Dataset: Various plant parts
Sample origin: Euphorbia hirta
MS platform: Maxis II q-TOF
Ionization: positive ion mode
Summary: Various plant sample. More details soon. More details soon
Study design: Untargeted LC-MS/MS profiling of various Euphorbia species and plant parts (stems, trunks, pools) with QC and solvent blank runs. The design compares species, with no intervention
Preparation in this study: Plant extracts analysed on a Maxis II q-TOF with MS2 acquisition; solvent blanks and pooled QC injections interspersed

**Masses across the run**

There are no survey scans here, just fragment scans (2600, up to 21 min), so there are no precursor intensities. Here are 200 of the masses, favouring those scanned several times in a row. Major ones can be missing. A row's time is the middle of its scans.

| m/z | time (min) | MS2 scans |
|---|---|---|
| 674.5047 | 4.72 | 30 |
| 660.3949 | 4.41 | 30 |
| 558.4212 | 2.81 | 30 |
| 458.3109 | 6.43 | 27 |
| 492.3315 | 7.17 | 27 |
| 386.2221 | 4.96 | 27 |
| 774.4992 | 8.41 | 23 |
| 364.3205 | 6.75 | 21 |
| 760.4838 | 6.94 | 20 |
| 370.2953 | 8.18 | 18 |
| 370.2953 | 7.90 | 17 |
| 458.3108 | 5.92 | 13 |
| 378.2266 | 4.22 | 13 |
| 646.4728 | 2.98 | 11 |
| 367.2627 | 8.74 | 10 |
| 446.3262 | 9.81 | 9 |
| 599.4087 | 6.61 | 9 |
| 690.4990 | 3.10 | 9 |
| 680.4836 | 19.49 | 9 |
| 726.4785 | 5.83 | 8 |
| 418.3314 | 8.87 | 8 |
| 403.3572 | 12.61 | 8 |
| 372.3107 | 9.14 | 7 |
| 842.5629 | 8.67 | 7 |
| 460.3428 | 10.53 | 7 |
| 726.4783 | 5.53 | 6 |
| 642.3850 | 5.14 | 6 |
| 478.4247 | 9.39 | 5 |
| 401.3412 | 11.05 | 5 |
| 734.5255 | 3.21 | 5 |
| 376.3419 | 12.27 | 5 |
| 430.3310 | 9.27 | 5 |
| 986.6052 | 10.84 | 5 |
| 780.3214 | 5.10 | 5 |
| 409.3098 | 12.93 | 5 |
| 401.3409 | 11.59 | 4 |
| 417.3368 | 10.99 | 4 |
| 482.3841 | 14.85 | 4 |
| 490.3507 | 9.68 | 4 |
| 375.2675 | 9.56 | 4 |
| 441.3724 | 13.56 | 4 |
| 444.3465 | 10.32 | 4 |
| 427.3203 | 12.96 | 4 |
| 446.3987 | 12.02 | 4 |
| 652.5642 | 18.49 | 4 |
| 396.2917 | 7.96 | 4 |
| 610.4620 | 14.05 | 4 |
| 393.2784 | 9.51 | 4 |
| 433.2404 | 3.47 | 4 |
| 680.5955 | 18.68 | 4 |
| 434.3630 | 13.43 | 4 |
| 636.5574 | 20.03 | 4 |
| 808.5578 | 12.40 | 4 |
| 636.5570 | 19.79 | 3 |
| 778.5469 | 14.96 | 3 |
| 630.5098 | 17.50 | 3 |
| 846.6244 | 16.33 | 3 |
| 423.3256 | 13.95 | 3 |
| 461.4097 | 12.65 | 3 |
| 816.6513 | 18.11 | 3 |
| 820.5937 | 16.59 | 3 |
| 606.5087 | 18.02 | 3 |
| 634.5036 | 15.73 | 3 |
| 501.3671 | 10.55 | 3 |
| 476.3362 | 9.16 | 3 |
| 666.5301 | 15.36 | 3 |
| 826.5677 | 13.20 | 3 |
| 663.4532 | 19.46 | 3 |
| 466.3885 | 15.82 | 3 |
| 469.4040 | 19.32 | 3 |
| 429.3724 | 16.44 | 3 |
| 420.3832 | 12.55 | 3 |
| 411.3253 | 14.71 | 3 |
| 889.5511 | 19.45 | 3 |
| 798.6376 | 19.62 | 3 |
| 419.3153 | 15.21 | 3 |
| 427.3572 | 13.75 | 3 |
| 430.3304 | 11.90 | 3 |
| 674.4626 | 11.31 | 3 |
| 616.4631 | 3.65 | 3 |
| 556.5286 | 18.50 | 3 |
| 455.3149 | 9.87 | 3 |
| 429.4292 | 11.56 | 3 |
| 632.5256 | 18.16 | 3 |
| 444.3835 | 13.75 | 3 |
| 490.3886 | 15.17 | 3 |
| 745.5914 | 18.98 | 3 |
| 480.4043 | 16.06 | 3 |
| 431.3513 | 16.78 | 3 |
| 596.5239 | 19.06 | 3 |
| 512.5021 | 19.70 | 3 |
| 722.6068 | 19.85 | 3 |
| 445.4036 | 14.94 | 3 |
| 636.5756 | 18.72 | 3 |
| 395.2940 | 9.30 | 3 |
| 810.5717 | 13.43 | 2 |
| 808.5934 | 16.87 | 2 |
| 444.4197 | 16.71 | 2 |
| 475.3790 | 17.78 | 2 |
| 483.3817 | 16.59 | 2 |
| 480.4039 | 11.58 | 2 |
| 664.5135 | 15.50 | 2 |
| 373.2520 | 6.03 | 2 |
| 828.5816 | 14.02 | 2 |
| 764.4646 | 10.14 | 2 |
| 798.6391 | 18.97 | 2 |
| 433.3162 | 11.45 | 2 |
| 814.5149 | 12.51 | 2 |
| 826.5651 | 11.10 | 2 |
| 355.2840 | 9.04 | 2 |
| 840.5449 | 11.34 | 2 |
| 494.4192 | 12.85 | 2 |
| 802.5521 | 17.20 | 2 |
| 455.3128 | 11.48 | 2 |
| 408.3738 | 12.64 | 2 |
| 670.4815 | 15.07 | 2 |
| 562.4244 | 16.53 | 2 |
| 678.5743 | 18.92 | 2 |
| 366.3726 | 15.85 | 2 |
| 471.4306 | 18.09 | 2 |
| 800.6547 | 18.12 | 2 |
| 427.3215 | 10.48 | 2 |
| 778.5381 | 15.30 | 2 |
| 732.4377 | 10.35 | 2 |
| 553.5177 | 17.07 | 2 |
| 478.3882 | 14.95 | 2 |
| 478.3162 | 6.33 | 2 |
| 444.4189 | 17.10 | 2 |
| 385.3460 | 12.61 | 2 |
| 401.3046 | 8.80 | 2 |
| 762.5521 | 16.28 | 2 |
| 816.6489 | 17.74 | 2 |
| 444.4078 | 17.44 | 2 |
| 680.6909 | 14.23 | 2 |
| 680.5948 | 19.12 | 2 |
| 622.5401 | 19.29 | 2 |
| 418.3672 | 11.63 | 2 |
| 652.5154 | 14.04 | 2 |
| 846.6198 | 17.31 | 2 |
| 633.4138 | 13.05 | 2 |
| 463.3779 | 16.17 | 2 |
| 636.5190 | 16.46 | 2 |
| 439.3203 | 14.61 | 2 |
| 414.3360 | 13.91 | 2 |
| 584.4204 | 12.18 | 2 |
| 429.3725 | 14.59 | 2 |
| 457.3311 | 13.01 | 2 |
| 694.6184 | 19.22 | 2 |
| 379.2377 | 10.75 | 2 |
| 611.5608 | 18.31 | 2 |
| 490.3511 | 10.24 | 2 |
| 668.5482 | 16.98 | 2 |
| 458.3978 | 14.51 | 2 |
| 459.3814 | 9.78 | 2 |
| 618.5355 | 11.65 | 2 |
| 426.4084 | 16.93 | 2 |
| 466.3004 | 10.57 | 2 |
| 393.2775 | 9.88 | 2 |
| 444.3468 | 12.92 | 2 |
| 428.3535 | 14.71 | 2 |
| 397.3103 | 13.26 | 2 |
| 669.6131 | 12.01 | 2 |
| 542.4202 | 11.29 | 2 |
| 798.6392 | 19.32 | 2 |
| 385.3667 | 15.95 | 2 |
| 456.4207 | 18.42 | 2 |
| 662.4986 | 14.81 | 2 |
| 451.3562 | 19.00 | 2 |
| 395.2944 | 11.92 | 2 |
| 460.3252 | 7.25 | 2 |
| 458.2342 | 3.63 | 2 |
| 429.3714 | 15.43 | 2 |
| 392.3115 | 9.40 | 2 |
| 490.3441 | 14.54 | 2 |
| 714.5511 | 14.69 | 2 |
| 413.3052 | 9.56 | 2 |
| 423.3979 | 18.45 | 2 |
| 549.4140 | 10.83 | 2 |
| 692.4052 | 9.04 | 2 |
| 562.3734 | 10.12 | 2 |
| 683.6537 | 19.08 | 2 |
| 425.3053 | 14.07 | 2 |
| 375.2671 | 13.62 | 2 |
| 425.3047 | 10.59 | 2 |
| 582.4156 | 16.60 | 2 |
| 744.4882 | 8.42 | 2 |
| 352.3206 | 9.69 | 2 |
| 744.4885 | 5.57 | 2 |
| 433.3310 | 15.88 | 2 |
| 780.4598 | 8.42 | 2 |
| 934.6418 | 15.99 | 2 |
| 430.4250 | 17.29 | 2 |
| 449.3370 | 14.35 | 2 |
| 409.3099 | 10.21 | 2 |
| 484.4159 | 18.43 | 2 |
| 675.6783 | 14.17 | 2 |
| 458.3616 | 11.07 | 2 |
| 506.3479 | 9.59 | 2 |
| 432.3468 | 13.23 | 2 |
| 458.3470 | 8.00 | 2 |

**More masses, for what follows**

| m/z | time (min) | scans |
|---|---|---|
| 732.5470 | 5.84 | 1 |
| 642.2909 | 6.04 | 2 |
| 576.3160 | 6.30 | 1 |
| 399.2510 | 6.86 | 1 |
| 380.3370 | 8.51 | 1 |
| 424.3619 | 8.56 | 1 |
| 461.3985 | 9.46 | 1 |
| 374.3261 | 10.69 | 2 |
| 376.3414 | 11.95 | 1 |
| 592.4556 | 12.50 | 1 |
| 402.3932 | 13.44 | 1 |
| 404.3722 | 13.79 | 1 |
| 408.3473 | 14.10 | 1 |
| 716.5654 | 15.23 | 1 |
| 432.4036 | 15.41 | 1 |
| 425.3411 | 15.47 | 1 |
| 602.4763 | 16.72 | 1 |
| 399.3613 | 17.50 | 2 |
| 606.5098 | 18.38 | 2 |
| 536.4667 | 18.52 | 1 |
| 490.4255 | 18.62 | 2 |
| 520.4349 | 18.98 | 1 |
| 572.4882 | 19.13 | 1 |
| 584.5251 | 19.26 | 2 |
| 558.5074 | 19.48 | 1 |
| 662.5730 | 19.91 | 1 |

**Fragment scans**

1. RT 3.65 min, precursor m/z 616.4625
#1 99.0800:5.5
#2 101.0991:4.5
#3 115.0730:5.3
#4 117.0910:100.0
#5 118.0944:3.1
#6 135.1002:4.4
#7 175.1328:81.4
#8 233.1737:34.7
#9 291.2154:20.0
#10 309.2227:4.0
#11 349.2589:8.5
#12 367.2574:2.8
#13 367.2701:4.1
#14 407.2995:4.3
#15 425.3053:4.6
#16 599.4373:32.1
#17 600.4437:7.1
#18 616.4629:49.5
PPG (10), CC(O)COC(C)COC(C)COC(C)COC(C)COC(C)COC(C)COC(C)COC(C)COC(C)CO or a close isomer (C30H62O11, [M+NH4]+). Likely class: Organooxygen compounds.
Chance of each structure for C30H62O11 [M+NH4]+: 46% PPG (10), CC(O)COC(C)COC(C)COC(C)COC(C)COC(C)COC(C)COC(C)COC(C)COC(C)CO; 10% CC(O)COC(C)COC(C)COC(C)COC(C)COCC(C)OCC(C)OCC(C)OCC(C)OCC(C)O; 44% something else
Peak formulas, by exact mass: m/z 616.4629 C30H66NO11+ (precursor); m/z 599.4373 C30H63O11+ (loss of NH3); m/z 291.2154 C15H31O5+; m/z 233.1737 C12H25O4+; m/z 175.1328 C9H19O3+; m/z 117.0910 C6H13O2+; m/z 99.0800 C6H11O+

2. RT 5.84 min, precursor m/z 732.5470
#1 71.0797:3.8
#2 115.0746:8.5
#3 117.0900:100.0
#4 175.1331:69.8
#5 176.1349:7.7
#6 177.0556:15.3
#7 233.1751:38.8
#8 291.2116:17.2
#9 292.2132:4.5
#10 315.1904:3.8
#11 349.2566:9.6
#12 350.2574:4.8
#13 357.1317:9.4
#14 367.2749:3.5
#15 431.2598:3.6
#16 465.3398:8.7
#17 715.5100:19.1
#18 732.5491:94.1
[M+NH4]+ of C36H74O13; best candidate, uncertain: PPG (12), CC(O)COC(C)COC(C)COC(C)COC(C)COC(C)COC(C)COC(C)COC(C)COC(C)COC(C)COC(C)CO. Likely class: Organooxygen compounds.
Chance of each structure for C36H74O13 [M+NH4]+: 63% PPG (12), CC(O)COC(C)COC(C)COC(C)COC(C)COC(C)COC(C)COC(C)COC(C)COC(C)COC(C)COC(C)CO; 37% something else
Peak formulas, by exact mass: m/z 732.5491 C36H78NO13+ (precursor); m/z 349.2566 C18H37O6+; m/z 233.1751 C12H25O4+; m/z 175.1331 C9H19O3+; m/z 117.0900 C6H13O2+; m/z 115.0746 C6H11O2+

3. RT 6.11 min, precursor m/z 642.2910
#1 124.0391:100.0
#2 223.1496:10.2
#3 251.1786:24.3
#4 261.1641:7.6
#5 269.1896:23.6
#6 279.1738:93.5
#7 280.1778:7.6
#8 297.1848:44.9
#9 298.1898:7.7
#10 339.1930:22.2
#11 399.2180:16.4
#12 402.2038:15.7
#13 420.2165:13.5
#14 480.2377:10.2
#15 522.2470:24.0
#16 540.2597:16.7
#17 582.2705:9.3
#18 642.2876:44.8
[M+H]+ of C34H43NO11; a weak lead is C=C1C(OC(C)=O)CC(OC(=O)c2cccnc2)C(C)(C)C=CC(C)C(=O)C2(OC(C)=O)CC(C)C(OC(C)=O)C2C1OC(C)=O or something close to it. Likely class: Prenol lipids.
Chance of each structure for C34H43NO11 [M+H]+: 27% C=C1C(OC(C)=O)CC(OC(=O)c2cccnc2)C(C)(C)C=CC(C)C(=O)C2(OC(C)=O)CC(C)C(OC(C)=O)C2C1OC(C)=O; 7% C=C1CC(OC(C)=O)C(OC(=O)c2cccnc2)C(C)(C)C=CC(C)C(=O)C2(OC(C)=O)CC(C)C(OC(C)=O)C2C1OC(C)=O; 66% something else
Peak formulas, by exact mass: m/z 642.2876 C34H44NO11+ (precursor); m/z 582.2705 C32H40NO9+ (loss of C2H4O2); m/z 540.2597 C30H38NO8+ (loss of C4H6O3); m/z 522.2470 C30H36NO7+ (loss of C4H8O4); m/z 480.2377 C28H34NO6+ (loss of C6H10O5); m/z 420.2165 C26H30NO4+; m/z 402.2038 C26H28NO3+; m/z 399.2180 C27H29NO2+•; m/z 297.1848 C20H25O2+; m/z 279.1738 C20H23O+; m/z 269.1896 C19H25O+; m/z 261.1641 C20H21+; m/z 251.1786 C19H23+; m/z 124.0391 C6H6NO2+

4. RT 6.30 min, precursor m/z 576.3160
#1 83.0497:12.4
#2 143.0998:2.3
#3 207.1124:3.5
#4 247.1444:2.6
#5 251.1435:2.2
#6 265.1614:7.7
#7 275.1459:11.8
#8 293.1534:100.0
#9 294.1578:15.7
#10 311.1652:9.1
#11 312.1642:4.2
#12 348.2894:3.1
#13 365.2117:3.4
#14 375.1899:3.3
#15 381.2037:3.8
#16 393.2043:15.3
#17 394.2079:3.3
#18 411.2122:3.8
[M+NH4]+ of C31H42O9; a weak lead is CC=C(C)C(=O)OCC1(C)C2C3C=C(COC(C)=O)CC4(O)C(=O)C(C)=CC4C3(O)C(C)CC21OC(=O)C(C)C or something close to it.
Chance of each structure for C31H42O9 [M+NH4]+: 18% CC=C(C)C(=O)OCC1(C)C2C3C=C(COC(C)=O)CC4(O)C(=O)C(C)=CC4C3(O)C(C)CC21OC(=O)C(C)C; 11% CC=C(C)C(=O)OC12CC(C)C3(O)C(C=C(COC(C)=O)CC4(O)C(=O)C(C)=CC43)C1C2(C)COC(=O)C(C)C; 71% something else
Peak formulas, by exact mass: m/z 312.1642 C12H26NO8+; m/z 293.1534 C20H21O2+; m/z 83.0497 C5H7O+

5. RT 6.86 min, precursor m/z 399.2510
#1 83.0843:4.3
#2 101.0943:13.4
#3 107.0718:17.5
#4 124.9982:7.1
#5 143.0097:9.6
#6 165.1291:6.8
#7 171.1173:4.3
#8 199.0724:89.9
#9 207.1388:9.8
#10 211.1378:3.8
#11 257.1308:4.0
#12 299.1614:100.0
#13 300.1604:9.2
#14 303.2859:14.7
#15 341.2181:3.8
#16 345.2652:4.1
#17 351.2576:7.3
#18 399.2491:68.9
[M+H]+ of C18H39O7P; best candidate, uncertain: Tri(butoxyethyl)phosphate, CCCCOCCOP(=O)(OCCOCCCC)OCCOCCCC. Likely class: Organic phosphoric acids and derivatives.
Chance of each structure for C18H39O7P [M+H]+: 76% Tri(butoxyethyl)phosphate, CCCCOCCOP(=O)(OCCOCCCC)OCCOCCCC; 6% tris[1-(2-methylpropoxy)ethyl] phosphate, CC(C)COC(C)OP(=O)(OC(C)OCC(C)C)OC(C)OCC(C)C; 18% something else
Peak formulas, by exact mass: m/z 399.2491 C18H40O7P+ (precursor); m/z 299.1614 C12H28O6P+ (loss of C6H12O); m/z 199.0724 C6H16O5P+; m/z 171.1173 C13H15+; m/z 143.0097 C2H8O5P+

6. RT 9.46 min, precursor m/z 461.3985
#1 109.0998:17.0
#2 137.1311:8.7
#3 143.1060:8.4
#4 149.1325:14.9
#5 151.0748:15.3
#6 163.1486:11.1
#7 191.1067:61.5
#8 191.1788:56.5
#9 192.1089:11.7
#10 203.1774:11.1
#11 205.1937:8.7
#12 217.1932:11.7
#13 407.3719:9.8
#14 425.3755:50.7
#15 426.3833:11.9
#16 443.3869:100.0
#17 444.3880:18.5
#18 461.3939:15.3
[M+H]+ of C30H52O3; best candidate, uncertain: Protopanaxadiol, CC(C)=CCCC(C)(O)C1CCC2(C)C1C(O)CC1C3(C)CCC(O)C(C)(C)C3CCC12C. Likely class: Prenol lipids.
Chance of each structure for C30H52O3 [M+H]+: 57% Protopanaxadiol, CC(C)=CCCC(C)(O)C1CCC2(C)C1C(O)CC1C3(C)CCC(O)C(C)(C)C3CCC12C; 10% Panaxadiol, CC1(C)CCCC(C)(C2CCC3(C)C2C(O)CC2C4(C)CCC(O)C(C)(C)C4CCC23C)O1; 7% CC1C2C3CCC4C5(C)CCC(O)C(C)(C)C5CCC4(C)C3(C)CCC2(CO)CCC1(C)O; 26% something else
Peak formulas, by exact mass: m/z 461.3939 C30H53O3+ (precursor); m/z 443.3869 C30H51O2+ (loss of H2O); m/z 426.3833 C30H50O+•; m/z 425.3755 C30H49O+ (loss of 2 H2O); m/z 205.1937 C15H25+; m/z 191.1788 C14H23+; m/z 191.1067 C12H15O2+; m/z 163.1486 C12H19+; m/z 151.0748 C9H11O2+; m/z 143.1060 C8H15O2+

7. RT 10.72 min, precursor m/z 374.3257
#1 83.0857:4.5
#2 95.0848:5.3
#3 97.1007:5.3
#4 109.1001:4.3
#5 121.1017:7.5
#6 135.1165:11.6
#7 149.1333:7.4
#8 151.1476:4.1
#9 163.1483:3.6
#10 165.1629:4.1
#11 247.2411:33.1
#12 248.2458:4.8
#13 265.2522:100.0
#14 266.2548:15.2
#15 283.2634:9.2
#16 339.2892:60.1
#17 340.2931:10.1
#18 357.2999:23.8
Lipid MG 18:1 (C21H40O4, [M+NH4]+); chains and positions are not fixed.
Peak formulas, by exact mass: m/z 357.2999 C21H41O4+ (loss of NH3); m/z 339.2892 C21H39O3+ (loss of H2O + NH3); m/z 283.2634 C18H35O2+ (loss of C3H9NO2); m/z 265.2522 C18H33O+; m/z 247.2411 C18H31+; m/z 165.1629 C12H21+; m/z 151.1476 C11H19+; m/z 109.1001 C8H13+; m/z 97.1007 C7H13+; m/z 95.0848 C7H11+; m/z 83.0857 C6H11+

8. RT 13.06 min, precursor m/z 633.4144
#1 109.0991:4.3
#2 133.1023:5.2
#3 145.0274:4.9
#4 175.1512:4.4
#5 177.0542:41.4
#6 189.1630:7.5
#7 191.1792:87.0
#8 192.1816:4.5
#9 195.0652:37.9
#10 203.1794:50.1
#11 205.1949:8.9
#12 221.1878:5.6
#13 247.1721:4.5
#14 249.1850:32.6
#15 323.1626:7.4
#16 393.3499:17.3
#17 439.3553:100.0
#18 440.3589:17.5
[M+H]+ of C40H56O6; a weak lead is COc1cc(C=CC(=O)OC2CCC3(C)C(CCC4(C)C3CC=C3C5CC(C)(C)CCC5(C(=O)O)CCC34C)C2(C)C)ccc1O or something close to it. Likely class: Prenol lipids.
Peak formulas, by exact mass: m/z 439.3553 C30H47O2+ (loss of C10H10O4); m/z 393.3499 C29H45+; m/z 323.1626 C21H23O3+; m/z 249.1850 C16H25O2+; m/z 205.1949 C15H25+; m/z 203.1794 C15H23+; m/z 195.0652 C10H11O4+; m/z 191.1792 C14H23+; m/z 189.1630 C14H21+; m/z 177.0542 C10H9O3+; m/z 145.0274 C9H5O2+

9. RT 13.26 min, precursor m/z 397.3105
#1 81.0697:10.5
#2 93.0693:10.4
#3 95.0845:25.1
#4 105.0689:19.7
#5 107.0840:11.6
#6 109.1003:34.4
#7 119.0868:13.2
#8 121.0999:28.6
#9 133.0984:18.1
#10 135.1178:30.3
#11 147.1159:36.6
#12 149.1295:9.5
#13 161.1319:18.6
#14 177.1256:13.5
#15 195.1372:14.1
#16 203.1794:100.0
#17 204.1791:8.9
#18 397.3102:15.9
[M+H]+ of C27H40O2; a weak lead is delta-Tocotrienol, CC(C)=CCCC(C)=CCCC(C)=CCCC1(C)CCc2cc(O)cc(C)c2O1 or something close to it. A better scan would help confirm this.
Chance of each structure for C27H40O2 [M+H]+: 40% delta-Tocotrienol, CC(C)=CCCC(C)=CCCC(C)=CCCC1(C)CCc2cc(O)cc(C)c2O1; 6% CC(C)=CCCC(C)=CCCC(C)=CCC1(C)CCc2c(C)c(O)cc(C)c2O1; 4% CC(C)=CCCC(C)=CCCC(C)=CCCC1(C)CCc2c(ccc(O)c2C)O1; 50% something else
Peak formulas, by exact mass: m/z 397.3102 C27H41O2+ (precursor); m/z 203.1794 C15H23+ (loss of C12H18O2); m/z 195.1372 C12H19O2+; m/z 147.1159 C11H15+; m/z 109.1003 C8H13+; m/z 105.0689 C8H9+; m/z 95.0845 C7H11+; m/z 93.0693 C7H9+; m/z 81.0697 C6H9+

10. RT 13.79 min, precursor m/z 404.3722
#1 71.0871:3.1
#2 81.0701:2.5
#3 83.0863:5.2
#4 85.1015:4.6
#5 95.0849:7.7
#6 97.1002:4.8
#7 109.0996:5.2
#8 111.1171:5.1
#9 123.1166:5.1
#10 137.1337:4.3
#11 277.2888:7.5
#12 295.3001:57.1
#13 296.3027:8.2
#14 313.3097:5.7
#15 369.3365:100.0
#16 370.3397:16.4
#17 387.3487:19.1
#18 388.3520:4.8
A weak lead: MG 20:0, C23H46O4, [M+NH4]+.
Peak formulas, by exact mass: m/z 369.3365 C23H45O3+ (loss of H2O + NH3); m/z 313.3097 C20H41O2+ (loss of C3H9NO2); m/z 277.2888 C20H37+; m/z 111.1171 C8H15+; m/z 97.1002 C7H13+; m/z 95.0849 C7H11+; m/z 85.1015 C6H13+; m/z 83.0863 C6H11+

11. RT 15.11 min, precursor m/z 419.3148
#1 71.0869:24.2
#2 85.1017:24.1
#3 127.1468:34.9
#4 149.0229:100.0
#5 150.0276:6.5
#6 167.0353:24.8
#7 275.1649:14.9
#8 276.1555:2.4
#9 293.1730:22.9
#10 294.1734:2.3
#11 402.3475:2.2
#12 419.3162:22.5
[M+H]+ of C26H42O4; a weak lead is Diisononyl phthalate, CC(C)CCCCCCOC(=O)c1ccccc1C(=O)OCCCCCCC(C)C or something close to it. A better scan would help confirm this.
Chance of each structure for C26H42O4 [M+H]+: 39% Diisononyl phthalate, CC(C)CCCCCCOC(=O)c1ccccc1C(=O)OCCCCCCC(C)C; 6% Bis(3,5,5-trimethylhexyl) phthalate, CC(CCOC(=O)c1ccccc1C(=O)OCCC(C)CC(C)(C)C)CC(C)(C)C; 3% Di(2,6-dimethyl-4-heptyl) phthalate, CC(C)CC(CC(C)C)OC(=O)c1ccccc1C(=O)OC(CC(C)C)CC(C)C; 3% bis(4,6-dimethylheptyl) benzene-1,2-dicarboxylate, CC(C)CC(C)CCCOC(=O)c1ccccc1C(=O)OCCCC(C)CC(C)C; 49% something else
Peak formulas, by exact mass: m/z 419.3162 C26H43O4+ (precursor); m/z 293.1730 C17H25O4+ (loss of C9H18); m/z 149.0229 C8H5O3+; m/z 85.1017 C6H13+

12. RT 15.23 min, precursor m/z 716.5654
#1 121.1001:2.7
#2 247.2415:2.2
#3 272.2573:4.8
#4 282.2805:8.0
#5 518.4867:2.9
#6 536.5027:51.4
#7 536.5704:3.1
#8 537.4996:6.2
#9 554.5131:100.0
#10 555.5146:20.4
Lipid HexCer 34:0;O4 (C40H79NO10, [M+H-H2O]+); chains and positions are not fixed.
Peak formulas, by exact mass: m/z 554.5131 C34H68NO4+ (loss of C6H10O5); m/z 537.4996 C38H65O+; m/z 536.5027 C34H66NO3+ (loss of C6H12O6); m/z 272.2573 C16H34NO2+

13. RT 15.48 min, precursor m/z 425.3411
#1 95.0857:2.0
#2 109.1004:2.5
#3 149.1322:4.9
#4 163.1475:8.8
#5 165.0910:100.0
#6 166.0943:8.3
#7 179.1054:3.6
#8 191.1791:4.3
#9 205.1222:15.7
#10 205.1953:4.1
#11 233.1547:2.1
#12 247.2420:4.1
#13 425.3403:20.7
[M+H]+ of C29H44O2; a weak lead is alpha-Tocotrienol, CC(C)=CCCC(C)=CCCC(C)=CCCC1(C)CCc2c(C)c(O)c(C)c(C)c2O1 or something close to it. Likely class: Prenol lipids.
Chance of each structure for C29H44O2 [M+H]+: 29% alpha-Tocotrienol, CC(C)=CCCC(C)=CCCC(C)=CCCC1(C)CCc2c(C)c(O)c(C)c(C)c2O1; 8% C=C(CCC=C(C)CCC=C(C)CCC=C(C)C)CCc1c(C)c(O)c(C)c(C)c1O; 4% COc1cc2c(c(C)c1C)OC(C)(CCC=C(C)CCC=C(C)CCC=C(C)C)CC2; 59% something else
Peak formulas, by exact mass: m/z 425.3403 C29H45O2+ (precursor); m/z 247.2420 C18H31+ (loss of C11H14O2); m/z 205.1953 C15H25+; m/z 205.1222 C13H17O2+; m/z 191.1791 C14H23+; m/z 165.0910 C10H13O2+; m/z 163.1475 C12H19+

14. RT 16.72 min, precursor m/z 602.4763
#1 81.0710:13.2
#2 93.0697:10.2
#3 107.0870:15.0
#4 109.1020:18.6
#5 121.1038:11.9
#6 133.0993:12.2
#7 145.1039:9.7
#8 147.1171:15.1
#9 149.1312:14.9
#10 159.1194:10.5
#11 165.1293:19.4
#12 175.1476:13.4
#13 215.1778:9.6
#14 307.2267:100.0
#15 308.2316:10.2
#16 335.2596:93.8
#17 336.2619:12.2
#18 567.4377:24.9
diacylglycerol; DG 16:3_18:3; C37H60O5; [M+NH4]+.
Peak formulas, by exact mass: m/z 567.4377 C37H59O4+ (loss of H2O + NH3); m/z 307.2267 C19H31O3+; m/z 175.1476 C13H19+; m/z 147.1171 C11H15+; m/z 93.0697 C7H9+

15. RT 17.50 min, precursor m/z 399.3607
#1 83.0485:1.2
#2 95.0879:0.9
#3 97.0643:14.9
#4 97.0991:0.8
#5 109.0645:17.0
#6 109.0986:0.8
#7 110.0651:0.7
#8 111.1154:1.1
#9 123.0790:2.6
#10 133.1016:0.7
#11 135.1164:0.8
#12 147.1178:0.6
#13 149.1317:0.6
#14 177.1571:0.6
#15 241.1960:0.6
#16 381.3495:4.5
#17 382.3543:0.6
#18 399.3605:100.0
[M+H]+ of C28H46O; best candidate, uncertain: campest-4-en-3-one, CC(C)C(C)CCC(C)C1CCC2C3CCC4=CC(=O)CCC4(C)C3CCC12C. Likely class: Steroids and steroid derivatives.
Chance of each structure for C28H46O [M+H]+: 59% campest-4-en-3-one, CC(C)C(C)CCC(C)C1CCC2C3CCC4=CC(=O)CCC4(C)C3CCC12C; 3% CCC(C)CCCC(C)C1CCC2C3CCC4=CC(=O)CCC4(C)C3CCC12C; 38% something else
Peak formulas, by exact mass: m/z 399.3605 C28H47O+ (precursor); m/z 381.3495 C28H45+ (loss of H2O); m/z 109.0645 C7H9O+; m/z 97.0643 C6H9O+; m/z 83.0485 C5H7O+

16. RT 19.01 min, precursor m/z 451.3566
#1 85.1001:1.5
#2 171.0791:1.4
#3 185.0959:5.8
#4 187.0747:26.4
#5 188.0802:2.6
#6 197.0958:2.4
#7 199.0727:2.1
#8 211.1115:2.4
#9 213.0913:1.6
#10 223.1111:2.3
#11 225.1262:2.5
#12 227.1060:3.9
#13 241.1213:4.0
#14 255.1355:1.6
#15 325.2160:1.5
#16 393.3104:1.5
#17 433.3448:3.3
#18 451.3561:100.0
[M+H]+ of C31H46O2; a weak lead is Phylloquinone, CC(=CCC1=C(C)C(=O)c2ccccc2C1=O)CCCC(C)CCCC(C)CCCC(C)C or something close to it.
Chance of each structure: 23% Phylloquinone, CC(=CCC1=C(C)C(=O)c2ccccc2C1=O)CCCC(C)CCCC(C)CCCC(C)C as [M+H]+; 12% Cc1c2c(c3ccccc3c1O)OC(C)(CCCC(C)CCCC(C)CCCC(C)C)C=C2 as [M+H]+; 4% 2-Hydroxy-vitamin K, CC(=CCC1C(=O)c2ccccc2C(=O)C1(C)O)CCCC(C)CCCC(C)CCCC(C)C as [M+H-H2O]+; 3% 3-hydroxy-2-methyl-3-phytyl-2,3-dihydro-1,4-naphthoquinone, CC(=CCC1(O)C(=O)c2ccccc2C(=O)C1C)CCCC(C)CCCC(C)CCCC(C)C as [M+H-H2O]+; 58% something else
Peak formulas, by exact mass: m/z 451.3561 C31H47O2+ (precursor); m/z 433.3448 C31H45O+ (loss of H2O); m/z 325.2160 C22H29O2+ (loss of C9H18); m/z 241.1213 C16H17O2+; m/z 227.1060 C15H15O2+; m/z 225.1262 C16H17O+; m/z 223.1111 C16H15O+; m/z 213.0913 C14H13O2+; m/z 211.1115 C15H15O+; m/z 197.0958 C14H13O+; m/z 187.0747 C12H11O2+; m/z 185.0959 C13H13O+; m/z 171.0791 C12H11O+; m/z 85.1001 C6H13+

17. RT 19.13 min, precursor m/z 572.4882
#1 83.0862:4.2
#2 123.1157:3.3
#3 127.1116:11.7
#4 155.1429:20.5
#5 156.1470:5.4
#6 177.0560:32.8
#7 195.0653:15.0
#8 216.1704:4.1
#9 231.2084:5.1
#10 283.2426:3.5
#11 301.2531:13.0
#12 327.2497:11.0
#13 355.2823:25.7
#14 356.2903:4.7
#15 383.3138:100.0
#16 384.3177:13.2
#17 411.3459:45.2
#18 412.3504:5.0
Lipid: TG 30:0 (C33H62O6, [M+NH4]+). Only the total of carbons and double bonds is known.
Peak formulas, by exact mass: m/z 411.3459 C25H47O4+ (loss of C8H19NO2); m/z 383.3138 C23H43O4+ (loss of C10H23NO2); m/z 355.2823 C21H39O4+; m/z 301.2531 C21H33O+; m/z 195.0653 C10H11O4+; m/z 155.1429 C10H19O+; m/z 127.1116 C8H15O+; m/z 83.0862 C6H11+

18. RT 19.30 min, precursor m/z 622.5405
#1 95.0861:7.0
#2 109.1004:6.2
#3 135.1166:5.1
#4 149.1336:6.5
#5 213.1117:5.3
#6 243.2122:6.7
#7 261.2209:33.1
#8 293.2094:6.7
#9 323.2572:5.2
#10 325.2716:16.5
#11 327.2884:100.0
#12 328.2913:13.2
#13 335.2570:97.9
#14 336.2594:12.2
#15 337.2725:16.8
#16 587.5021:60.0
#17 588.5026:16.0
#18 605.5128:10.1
Fragments are those of a diacylglycerol. Mass fits DG 17:0_18:3, C38H68O5, as [M+NH4]+. Double-bond positions are not determined.
Peak formulas, by exact mass: m/z 605.5128 C38H69O5+ (loss of NH3); m/z 587.5021 C38H67O4+ (loss of H2O + NH3); m/z 337.2725 C21H37O3+; m/z 335.2570 C21H35O3+; m/z 327.2884 C20H39O3+; m/z 325.2716 C20H37O3+; m/z 323.2572 C20H35O3+; m/z 293.2094 C18H29O3+; m/z 261.2209 C18H29O+; m/z 213.1117 C11H17O4+; m/z 109.1004 C8H13+; m/z 95.0861 C7H11+

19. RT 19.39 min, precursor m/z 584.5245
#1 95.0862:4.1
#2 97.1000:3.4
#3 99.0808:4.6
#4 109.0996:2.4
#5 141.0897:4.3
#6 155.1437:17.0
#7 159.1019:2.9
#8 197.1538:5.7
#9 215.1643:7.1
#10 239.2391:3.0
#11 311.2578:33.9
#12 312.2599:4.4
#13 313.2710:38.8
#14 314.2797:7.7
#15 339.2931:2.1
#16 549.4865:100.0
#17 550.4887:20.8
The fragments point to diacylglycerol: DG 16:0_16:1, C35H66O5, [M+NH4]+. Chain lengths come from the fragments; sn-positions and double-bond positions are open.
Peak formulas, by exact mass: m/z 549.4865 C35H65O4+ (loss of H2O + NH3); m/z 311.2578 C19H35O3+; m/z 215.1643 C12H23O3+; m/z 197.1538 C12H21O2+; m/z 155.1437 C10H19O+; m/z 141.0897 C8H13O2+; m/z 99.0808 C6H11O+; m/z 95.0862 C7H11+

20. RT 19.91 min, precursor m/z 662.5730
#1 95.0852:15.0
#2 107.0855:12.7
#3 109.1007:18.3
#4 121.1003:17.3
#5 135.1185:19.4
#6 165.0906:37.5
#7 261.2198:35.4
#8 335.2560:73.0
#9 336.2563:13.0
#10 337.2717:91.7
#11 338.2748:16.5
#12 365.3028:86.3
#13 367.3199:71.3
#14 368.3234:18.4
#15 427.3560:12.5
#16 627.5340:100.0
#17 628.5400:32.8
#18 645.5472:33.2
Lipid: DG 38:4 (C41H72O5, [M+NH4]+).
Peak formulas, by exact mass: m/z 627.5340 C41H71O4+ (loss of H2O + NH3); m/z 367.3199 C23H43O3+; m/z 365.3028 C23H41O3+; m/z 337.2717 C21H37O3+; m/z 335.2560 C21H35O3+; m/z 261.2198 C18H29O+; m/z 165.0906 C10H13O2+; m/z 109.1007 C8H13+; m/z 107.0855 C8H11+; m/z 95.0852 C7H11+

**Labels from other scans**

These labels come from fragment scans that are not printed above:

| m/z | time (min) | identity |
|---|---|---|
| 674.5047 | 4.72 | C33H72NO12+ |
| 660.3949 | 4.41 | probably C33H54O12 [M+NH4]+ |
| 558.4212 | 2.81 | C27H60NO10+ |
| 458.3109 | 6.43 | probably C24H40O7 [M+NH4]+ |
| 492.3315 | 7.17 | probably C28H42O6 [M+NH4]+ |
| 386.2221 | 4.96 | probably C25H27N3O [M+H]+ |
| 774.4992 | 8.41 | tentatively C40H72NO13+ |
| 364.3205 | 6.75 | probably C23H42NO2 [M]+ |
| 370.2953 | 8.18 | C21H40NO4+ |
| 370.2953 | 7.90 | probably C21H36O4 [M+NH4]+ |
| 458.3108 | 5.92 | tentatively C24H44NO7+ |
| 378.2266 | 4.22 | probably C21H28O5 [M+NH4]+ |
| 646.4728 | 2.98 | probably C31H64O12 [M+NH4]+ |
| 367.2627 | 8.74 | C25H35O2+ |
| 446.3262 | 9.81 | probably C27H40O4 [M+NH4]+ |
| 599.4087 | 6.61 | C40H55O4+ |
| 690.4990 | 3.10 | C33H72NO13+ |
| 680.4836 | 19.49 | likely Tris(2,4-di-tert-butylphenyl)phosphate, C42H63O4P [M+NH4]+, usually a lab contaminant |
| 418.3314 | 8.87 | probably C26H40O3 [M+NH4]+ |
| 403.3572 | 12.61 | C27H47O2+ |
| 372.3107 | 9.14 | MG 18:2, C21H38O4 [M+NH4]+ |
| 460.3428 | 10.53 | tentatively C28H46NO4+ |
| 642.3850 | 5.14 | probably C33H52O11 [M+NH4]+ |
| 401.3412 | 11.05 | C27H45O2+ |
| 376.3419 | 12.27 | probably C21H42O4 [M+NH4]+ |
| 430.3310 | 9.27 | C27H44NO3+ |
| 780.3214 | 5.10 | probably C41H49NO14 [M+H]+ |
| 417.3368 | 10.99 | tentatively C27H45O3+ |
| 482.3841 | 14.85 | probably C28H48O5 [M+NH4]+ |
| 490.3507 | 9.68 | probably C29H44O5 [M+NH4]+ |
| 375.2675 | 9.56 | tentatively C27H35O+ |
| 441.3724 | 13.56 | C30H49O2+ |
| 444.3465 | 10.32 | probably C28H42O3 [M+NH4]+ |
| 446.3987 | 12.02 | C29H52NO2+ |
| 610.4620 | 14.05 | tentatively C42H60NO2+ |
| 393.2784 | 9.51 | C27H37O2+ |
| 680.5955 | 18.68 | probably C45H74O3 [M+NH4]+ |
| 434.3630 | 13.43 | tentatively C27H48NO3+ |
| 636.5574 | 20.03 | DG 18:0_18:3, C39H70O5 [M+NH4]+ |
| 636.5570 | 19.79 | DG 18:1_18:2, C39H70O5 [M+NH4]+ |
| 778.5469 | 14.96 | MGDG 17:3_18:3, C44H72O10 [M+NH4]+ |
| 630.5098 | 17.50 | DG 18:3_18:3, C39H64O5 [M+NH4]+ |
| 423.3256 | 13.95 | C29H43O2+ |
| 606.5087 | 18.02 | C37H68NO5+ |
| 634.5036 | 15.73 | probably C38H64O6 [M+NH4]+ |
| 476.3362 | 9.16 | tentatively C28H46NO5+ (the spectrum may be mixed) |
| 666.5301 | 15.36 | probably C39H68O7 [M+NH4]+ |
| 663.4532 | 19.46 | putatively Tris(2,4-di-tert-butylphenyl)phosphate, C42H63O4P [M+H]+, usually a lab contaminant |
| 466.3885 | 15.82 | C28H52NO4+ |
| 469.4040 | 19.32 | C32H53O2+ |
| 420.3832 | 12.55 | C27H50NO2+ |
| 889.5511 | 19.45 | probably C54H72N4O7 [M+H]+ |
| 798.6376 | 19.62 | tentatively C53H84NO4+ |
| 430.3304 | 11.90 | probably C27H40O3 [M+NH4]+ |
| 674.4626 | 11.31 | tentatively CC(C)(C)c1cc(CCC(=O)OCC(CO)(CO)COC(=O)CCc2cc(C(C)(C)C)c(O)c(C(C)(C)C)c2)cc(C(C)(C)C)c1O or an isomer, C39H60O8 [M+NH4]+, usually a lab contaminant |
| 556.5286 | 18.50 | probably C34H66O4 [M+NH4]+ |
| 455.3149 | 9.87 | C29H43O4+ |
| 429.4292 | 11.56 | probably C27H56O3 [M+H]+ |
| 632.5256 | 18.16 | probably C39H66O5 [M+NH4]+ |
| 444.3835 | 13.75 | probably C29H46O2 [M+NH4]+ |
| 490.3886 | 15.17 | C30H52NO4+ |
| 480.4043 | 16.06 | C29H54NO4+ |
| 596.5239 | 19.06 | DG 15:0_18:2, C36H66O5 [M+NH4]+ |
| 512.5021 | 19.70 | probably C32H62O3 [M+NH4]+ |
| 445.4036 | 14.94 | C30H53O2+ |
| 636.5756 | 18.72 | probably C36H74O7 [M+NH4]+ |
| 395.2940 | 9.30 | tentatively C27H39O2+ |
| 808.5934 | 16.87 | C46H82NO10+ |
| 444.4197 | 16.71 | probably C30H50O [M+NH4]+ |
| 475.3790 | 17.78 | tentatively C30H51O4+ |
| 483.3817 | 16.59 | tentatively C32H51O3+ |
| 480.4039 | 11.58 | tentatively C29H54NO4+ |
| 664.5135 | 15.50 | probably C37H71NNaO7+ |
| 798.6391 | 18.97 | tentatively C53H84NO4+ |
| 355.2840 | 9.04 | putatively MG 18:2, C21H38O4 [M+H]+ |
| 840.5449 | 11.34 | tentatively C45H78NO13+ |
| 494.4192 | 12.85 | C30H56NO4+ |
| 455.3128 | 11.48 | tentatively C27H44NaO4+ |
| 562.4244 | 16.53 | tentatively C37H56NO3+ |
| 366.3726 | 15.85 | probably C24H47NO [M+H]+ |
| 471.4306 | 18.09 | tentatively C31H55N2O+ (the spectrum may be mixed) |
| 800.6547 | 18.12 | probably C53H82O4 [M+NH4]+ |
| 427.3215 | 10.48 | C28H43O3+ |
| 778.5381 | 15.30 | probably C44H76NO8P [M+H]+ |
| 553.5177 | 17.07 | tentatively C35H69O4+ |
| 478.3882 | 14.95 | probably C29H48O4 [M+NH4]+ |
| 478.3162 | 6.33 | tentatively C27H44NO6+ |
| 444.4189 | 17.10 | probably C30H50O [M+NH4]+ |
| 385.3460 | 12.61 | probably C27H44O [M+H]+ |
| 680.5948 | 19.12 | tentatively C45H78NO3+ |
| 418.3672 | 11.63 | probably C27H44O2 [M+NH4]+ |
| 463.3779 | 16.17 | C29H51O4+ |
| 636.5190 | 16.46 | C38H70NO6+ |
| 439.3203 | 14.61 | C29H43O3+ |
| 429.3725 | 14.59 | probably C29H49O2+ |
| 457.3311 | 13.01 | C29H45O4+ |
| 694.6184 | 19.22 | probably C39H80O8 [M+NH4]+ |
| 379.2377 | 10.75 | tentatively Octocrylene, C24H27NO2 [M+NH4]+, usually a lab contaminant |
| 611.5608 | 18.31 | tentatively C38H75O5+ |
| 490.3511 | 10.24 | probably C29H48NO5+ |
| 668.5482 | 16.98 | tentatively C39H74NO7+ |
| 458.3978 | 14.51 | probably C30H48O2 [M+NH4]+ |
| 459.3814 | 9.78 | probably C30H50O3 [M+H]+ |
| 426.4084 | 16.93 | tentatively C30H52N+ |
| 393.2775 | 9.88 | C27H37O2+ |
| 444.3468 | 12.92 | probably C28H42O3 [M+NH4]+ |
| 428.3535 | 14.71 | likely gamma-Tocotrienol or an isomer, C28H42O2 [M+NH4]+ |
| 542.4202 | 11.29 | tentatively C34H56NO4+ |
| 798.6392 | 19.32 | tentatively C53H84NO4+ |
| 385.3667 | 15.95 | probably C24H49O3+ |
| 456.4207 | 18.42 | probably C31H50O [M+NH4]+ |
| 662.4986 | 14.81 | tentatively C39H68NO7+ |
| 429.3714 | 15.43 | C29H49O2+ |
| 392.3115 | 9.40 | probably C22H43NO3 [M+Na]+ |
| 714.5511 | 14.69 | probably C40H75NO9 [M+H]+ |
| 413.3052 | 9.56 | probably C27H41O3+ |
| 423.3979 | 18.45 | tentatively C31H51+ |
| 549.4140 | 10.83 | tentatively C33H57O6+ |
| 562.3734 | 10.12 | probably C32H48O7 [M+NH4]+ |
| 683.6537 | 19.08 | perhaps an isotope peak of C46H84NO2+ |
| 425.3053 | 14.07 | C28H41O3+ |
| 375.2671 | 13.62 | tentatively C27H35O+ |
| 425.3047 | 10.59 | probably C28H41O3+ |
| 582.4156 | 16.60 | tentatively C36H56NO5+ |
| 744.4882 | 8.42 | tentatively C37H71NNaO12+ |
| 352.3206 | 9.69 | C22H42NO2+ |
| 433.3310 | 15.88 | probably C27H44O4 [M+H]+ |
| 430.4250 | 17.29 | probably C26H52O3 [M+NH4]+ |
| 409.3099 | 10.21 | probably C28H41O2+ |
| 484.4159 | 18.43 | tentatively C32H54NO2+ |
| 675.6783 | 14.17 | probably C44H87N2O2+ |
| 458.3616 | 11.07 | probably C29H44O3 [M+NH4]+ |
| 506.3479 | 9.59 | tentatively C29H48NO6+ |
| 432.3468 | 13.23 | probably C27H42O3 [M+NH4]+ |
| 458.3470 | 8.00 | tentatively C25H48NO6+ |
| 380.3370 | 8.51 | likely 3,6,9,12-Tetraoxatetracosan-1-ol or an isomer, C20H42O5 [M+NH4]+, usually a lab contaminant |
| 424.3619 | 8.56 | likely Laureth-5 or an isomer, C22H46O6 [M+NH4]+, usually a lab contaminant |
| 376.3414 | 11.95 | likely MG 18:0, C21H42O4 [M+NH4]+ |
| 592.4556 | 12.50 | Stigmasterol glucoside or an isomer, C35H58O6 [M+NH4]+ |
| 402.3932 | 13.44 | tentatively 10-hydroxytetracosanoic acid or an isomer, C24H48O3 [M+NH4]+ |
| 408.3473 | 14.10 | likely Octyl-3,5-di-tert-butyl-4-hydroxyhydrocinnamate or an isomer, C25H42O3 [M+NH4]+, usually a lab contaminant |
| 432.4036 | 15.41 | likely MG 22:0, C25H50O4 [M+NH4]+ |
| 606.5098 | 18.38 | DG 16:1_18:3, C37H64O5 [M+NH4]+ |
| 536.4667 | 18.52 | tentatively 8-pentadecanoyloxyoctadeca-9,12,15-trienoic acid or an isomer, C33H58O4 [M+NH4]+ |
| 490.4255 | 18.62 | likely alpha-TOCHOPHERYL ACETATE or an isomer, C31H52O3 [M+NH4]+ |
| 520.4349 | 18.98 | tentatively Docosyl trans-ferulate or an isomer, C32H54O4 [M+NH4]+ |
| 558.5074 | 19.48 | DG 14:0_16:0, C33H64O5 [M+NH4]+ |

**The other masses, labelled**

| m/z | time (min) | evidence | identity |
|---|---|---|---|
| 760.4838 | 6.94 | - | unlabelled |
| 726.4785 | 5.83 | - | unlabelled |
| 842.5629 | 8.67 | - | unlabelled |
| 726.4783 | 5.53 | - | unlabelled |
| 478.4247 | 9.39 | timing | probably [M+NH4]+ of the molecule that gives 461.3985 (tentatively Protopanaxadiol) |
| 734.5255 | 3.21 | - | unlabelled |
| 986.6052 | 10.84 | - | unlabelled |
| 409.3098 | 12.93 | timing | probably [M+H-H2O]+ of the molecule that gives 444.3468 (C28H42O3) |
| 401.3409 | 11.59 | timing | probably [M+H]+ of the molecule that gives 418.3672 (C27H44O2) |
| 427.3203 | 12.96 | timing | probably [M+H]+ of the molecule that gives 444.3468 (C28H42O3) |
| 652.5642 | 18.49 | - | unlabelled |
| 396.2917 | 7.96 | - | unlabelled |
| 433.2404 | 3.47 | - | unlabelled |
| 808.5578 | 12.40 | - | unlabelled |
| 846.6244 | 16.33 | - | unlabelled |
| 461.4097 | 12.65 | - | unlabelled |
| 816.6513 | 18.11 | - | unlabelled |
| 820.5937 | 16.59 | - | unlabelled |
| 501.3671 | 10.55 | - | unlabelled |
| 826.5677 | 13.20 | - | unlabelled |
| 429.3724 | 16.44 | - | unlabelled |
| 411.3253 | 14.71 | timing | probably [M+H]+ of the molecule that gives 428.3535 (likely gamma-Tocotrienol or an isomer) |
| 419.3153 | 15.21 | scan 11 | tentatively Diisononyl phthalate or an isomer, C26H42O4 [M+H]+, usually a lab contaminant |
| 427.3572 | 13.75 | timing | probably [M+H]+ of the molecule that gives 444.3835 (C29H46O2) |
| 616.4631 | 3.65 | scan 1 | PPG (10) or an isomer, C30H62O11 [M+NH4]+, usually a lab contaminant |
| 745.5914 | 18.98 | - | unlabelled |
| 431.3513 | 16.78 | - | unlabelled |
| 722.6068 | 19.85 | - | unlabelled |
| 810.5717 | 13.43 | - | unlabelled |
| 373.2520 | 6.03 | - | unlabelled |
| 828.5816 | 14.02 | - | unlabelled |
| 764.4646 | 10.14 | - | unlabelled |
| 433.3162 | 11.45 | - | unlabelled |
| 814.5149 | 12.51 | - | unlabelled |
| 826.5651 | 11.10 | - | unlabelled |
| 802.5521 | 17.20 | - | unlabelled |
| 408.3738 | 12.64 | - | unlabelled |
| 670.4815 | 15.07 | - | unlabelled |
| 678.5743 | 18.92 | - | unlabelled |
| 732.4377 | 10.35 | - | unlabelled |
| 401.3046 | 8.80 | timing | probably [M+H]+ of the molecule that gives 418.3314 (C26H40O3) |
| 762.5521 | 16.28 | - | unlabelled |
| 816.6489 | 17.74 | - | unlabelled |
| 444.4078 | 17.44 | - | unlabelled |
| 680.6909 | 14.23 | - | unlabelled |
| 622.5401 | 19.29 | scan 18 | DG 17:0_18:3, C38H68O5 [M+NH4]+ |
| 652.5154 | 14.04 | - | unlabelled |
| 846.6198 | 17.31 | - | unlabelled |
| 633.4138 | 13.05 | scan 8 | tentatively COc1cc(C=CC(=O)OC2CCC3(C)C(CCC4(C)C3CC=C3C5CC(C)(C)CCC5(C(=O)O)CCC34C)C2(C)C)ccc1O or an isomer, C40H56O6 [M+H]+ |
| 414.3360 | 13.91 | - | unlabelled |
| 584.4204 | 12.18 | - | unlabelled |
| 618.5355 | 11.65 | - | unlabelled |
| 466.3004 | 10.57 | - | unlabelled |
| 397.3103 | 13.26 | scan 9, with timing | tentatively delta-Tocotrienol or an isomer, C27H40O2 [M+H]+, though it may just be [M+H-H2O]+ of the molecule that gives 432.3468 (C27H42O3) |
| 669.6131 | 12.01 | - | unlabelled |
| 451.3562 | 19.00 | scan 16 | tentatively Phylloquinone or an isomer, C31H46O2 [M+H]+ |
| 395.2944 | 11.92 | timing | probably [M+H-H2O]+ of the molecule that gives 430.3304 (C27H40O3) |
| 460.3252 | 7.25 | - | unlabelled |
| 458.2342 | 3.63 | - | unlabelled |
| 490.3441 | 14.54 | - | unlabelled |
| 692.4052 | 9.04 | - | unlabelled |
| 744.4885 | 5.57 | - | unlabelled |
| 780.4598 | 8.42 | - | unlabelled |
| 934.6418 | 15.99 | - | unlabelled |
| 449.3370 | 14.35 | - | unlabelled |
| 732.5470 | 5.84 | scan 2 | tentatively PPG (12), C36H74O13 [M+NH4]+, usually a lab contaminant |
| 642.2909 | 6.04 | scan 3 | tentatively C=C1C(OC(C)=O)CC(OC(=O)c2cccnc2)C(C)(C)C=CC(C)C(=O)C2(OC(C)=O)CC(C)C(OC(C)=O)C2C1OC(C)=O or an isomer, C34H43NO11 [M+H]+ |
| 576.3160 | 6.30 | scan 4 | tentatively CC=C(C)C(=O)OCC1(C)C2C3C=C(COC(C)=O)CC4(O)C(=O)C(C)=CC4C3(O)C(C)CC21OC(=O)C(C)C or an isomer, C31H42O9 [M+NH4]+ |
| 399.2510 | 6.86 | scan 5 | tentatively Tri(butoxyethyl)phosphate, C18H39O7P [M+H]+, usually a lab contaminant |
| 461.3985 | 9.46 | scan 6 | tentatively Protopanaxadiol, C30H52O3 [M+H]+ |
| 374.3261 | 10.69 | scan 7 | MG 18:1, C21H40O4 [M+NH4]+ |
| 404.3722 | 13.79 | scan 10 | tentatively MG 20:0, C23H46O4 [M+NH4]+ |
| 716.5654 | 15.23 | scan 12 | HexCer 34:0;O4, C40H79NO10 [M+H-H2O]+ |
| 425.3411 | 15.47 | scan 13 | tentatively alpha-Tocotrienol or an isomer, C29H44O2 [M+H]+ |
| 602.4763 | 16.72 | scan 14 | DG 16:3_18:3, C37H60O5 [M+NH4]+ |
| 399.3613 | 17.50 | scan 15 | tentatively campest-4-en-3-one, C28H46O [M+H]+ |
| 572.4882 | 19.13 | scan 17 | TG 30:0, C33H62O6 [M+NH4]+ |
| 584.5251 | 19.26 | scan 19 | DG 16:0_16:1, C35H66O5 [M+NH4]+ |
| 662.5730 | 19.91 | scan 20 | DG 38:4, C41H72O5 [M+NH4]+ |

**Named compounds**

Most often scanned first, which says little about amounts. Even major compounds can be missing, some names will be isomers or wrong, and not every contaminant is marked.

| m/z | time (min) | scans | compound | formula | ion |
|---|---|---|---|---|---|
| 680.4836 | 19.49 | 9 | likely Tris(2,4-di-tert-butylphenyl)phosphate, usually a lab contaminant | C42H63O4P | [M+NH4]+ |
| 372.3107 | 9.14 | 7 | MG 18:2 | C21H38O4 | [M+NH4]+ |
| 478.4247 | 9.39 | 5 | tentatively Protopanaxadiol | C30H52O3 | probably [M+NH4]+ |
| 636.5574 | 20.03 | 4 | DG 18:0_18:3 | C39H70O5 | [M+NH4]+ |
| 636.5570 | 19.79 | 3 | DG 18:1_18:2 | C39H70O5 | [M+NH4]+ |
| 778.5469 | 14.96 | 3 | MGDG 17:3_18:3 | C44H72O10 | [M+NH4]+ |
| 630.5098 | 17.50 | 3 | DG 18:3_18:3 | C39H64O5 | [M+NH4]+ |
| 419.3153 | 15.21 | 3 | tentatively Diisononyl phthalate or an isomer, usually a lab contaminant | C26H42O4 | [M+H]+ |
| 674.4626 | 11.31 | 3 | tentatively CC(C)(C)c1cc(CCC(=O)OCC(CO)(CO)COC(=O)CCc2cc(C(C)(C)C)c(O)c(C(C)(C)C)c2)cc(C(C)(C)C)c1O or an isomer, usually a lab contaminant | C39H60O8 | [M+NH4]+ |
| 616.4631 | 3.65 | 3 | PPG (10) or an isomer, usually a lab contaminant | C30H62O11 | [M+NH4]+ |
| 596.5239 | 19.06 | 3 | DG 15:0_18:2 | C36H66O5 | [M+NH4]+ |
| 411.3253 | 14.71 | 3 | likely gamma-Tocotrienol or an isomer | C28H42O2 | probably [M+H]+ |
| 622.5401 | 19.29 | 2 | DG 17:0_18:3 | C38H68O5 | [M+NH4]+ |
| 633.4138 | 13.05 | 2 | tentatively COc1cc(C=CC(=O)OC2CCC3(C)C(CCC4(C)C3CC=C3C5CC(C)(C)CCC5(C(=O)O)CCC34C)C2(C)C)ccc1O or an isomer | C40H56O6 | [M+H]+ |
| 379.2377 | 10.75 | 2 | tentatively Octocrylene, usually a lab contaminant | C24H27NO2 | [M+NH4]+ |
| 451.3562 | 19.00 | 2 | tentatively Phylloquinone or an isomer | C31H46O2 | [M+H]+ |
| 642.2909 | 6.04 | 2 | tentatively C=C1C(OC(C)=O)CC(OC(=O)c2cccnc2)C(C)(C)C=CC(C)C(=O)C2(OC(C)=O)CC(C)C(OC(C)=O)C2C1OC(C)=O or an isomer | C34H43NO11 | [M+H]+ |
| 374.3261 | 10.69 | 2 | MG 18:1 | C21H40O4 | [M+NH4]+ |
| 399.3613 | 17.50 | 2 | tentatively campest-4-en-3-one | C28H46O | [M+H]+ |
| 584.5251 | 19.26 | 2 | DG 16:0_16:1 | C35H66O5 | [M+NH4]+ |
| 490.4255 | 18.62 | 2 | likely alpha-TOCHOPHERYL ACETATE or an isomer | C31H52O3 | [M+NH4]+ |
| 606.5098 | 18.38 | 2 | DG 16:1_18:3 | C37H64O5 | [M+NH4]+ |
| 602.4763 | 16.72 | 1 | DG 16:3_18:3 | C37H60O5 | [M+NH4]+ |
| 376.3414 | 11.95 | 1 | likely MG 18:0 | C21H42O4 | [M+NH4]+ |
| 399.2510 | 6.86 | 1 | tentatively Tri(butoxyethyl)phosphate, usually a lab contaminant | C18H39O7P | [M+H]+ |
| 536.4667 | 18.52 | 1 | tentatively 8-pentadecanoyloxyoctadeca-9,12,15-trienoic acid or an isomer | C33H58O4 | [M+NH4]+ |
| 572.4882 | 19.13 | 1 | TG 30:0 | C33H62O6 | [M+NH4]+ |
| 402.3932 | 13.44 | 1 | tentatively 10-hydroxytetracosanoic acid or an isomer | C24H48O3 | [M+NH4]+ |
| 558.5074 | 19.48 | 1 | DG 14:0_16:0 | C33H64O5 | [M+NH4]+ |
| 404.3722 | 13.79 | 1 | tentatively MG 20:0 | C23H46O4 | [M+NH4]+ |
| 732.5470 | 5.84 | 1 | tentatively PPG (12), usually a lab contaminant | C36H74O13 | [M+NH4]+ |
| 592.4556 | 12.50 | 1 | Stigmasterol glucoside or an isomer | C35H58O6 | [M+NH4]+ |
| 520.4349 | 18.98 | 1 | tentatively Docosyl trans-ferulate or an isomer | C32H54O4 | [M+NH4]+ |
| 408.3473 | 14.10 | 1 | likely Octyl-3,5-di-tert-butyl-4-hydroxyhydrocinnamate or an isomer, usually a lab contaminant | C25H42O3 | [M+NH4]+ |
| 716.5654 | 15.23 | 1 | HexCer 34:0;O4 | C40H79NO10 | [M+H-H2O]+ |
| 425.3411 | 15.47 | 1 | tentatively alpha-Tocotrienol or an isomer | C29H44O2 | [M+H]+ |
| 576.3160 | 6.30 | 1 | tentatively CC=C(C)C(=O)OCC1(C)C2C3C=C(COC(C)=O)CC4(O)C(=O)C(C)=CC4C3(O)C(C)CC21OC(=O)C(C)C or an isomer | C31H42O9 | [M+NH4]+ |
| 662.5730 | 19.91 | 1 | DG 38:4 | C41H72O5 | [M+NH4]+ |
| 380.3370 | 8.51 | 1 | likely 3,6,9,12-Tetraoxatetracosan-1-ol or an isomer, usually a lab contaminant | C20H42O5 | [M+NH4]+ |
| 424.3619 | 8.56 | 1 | likely Laureth-5 or an isomer, usually a lab contaminant | C22H46O6 | [M+NH4]+ |
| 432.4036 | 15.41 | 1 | likely MG 22:0 | C25H50O4 | [M+NH4]+ |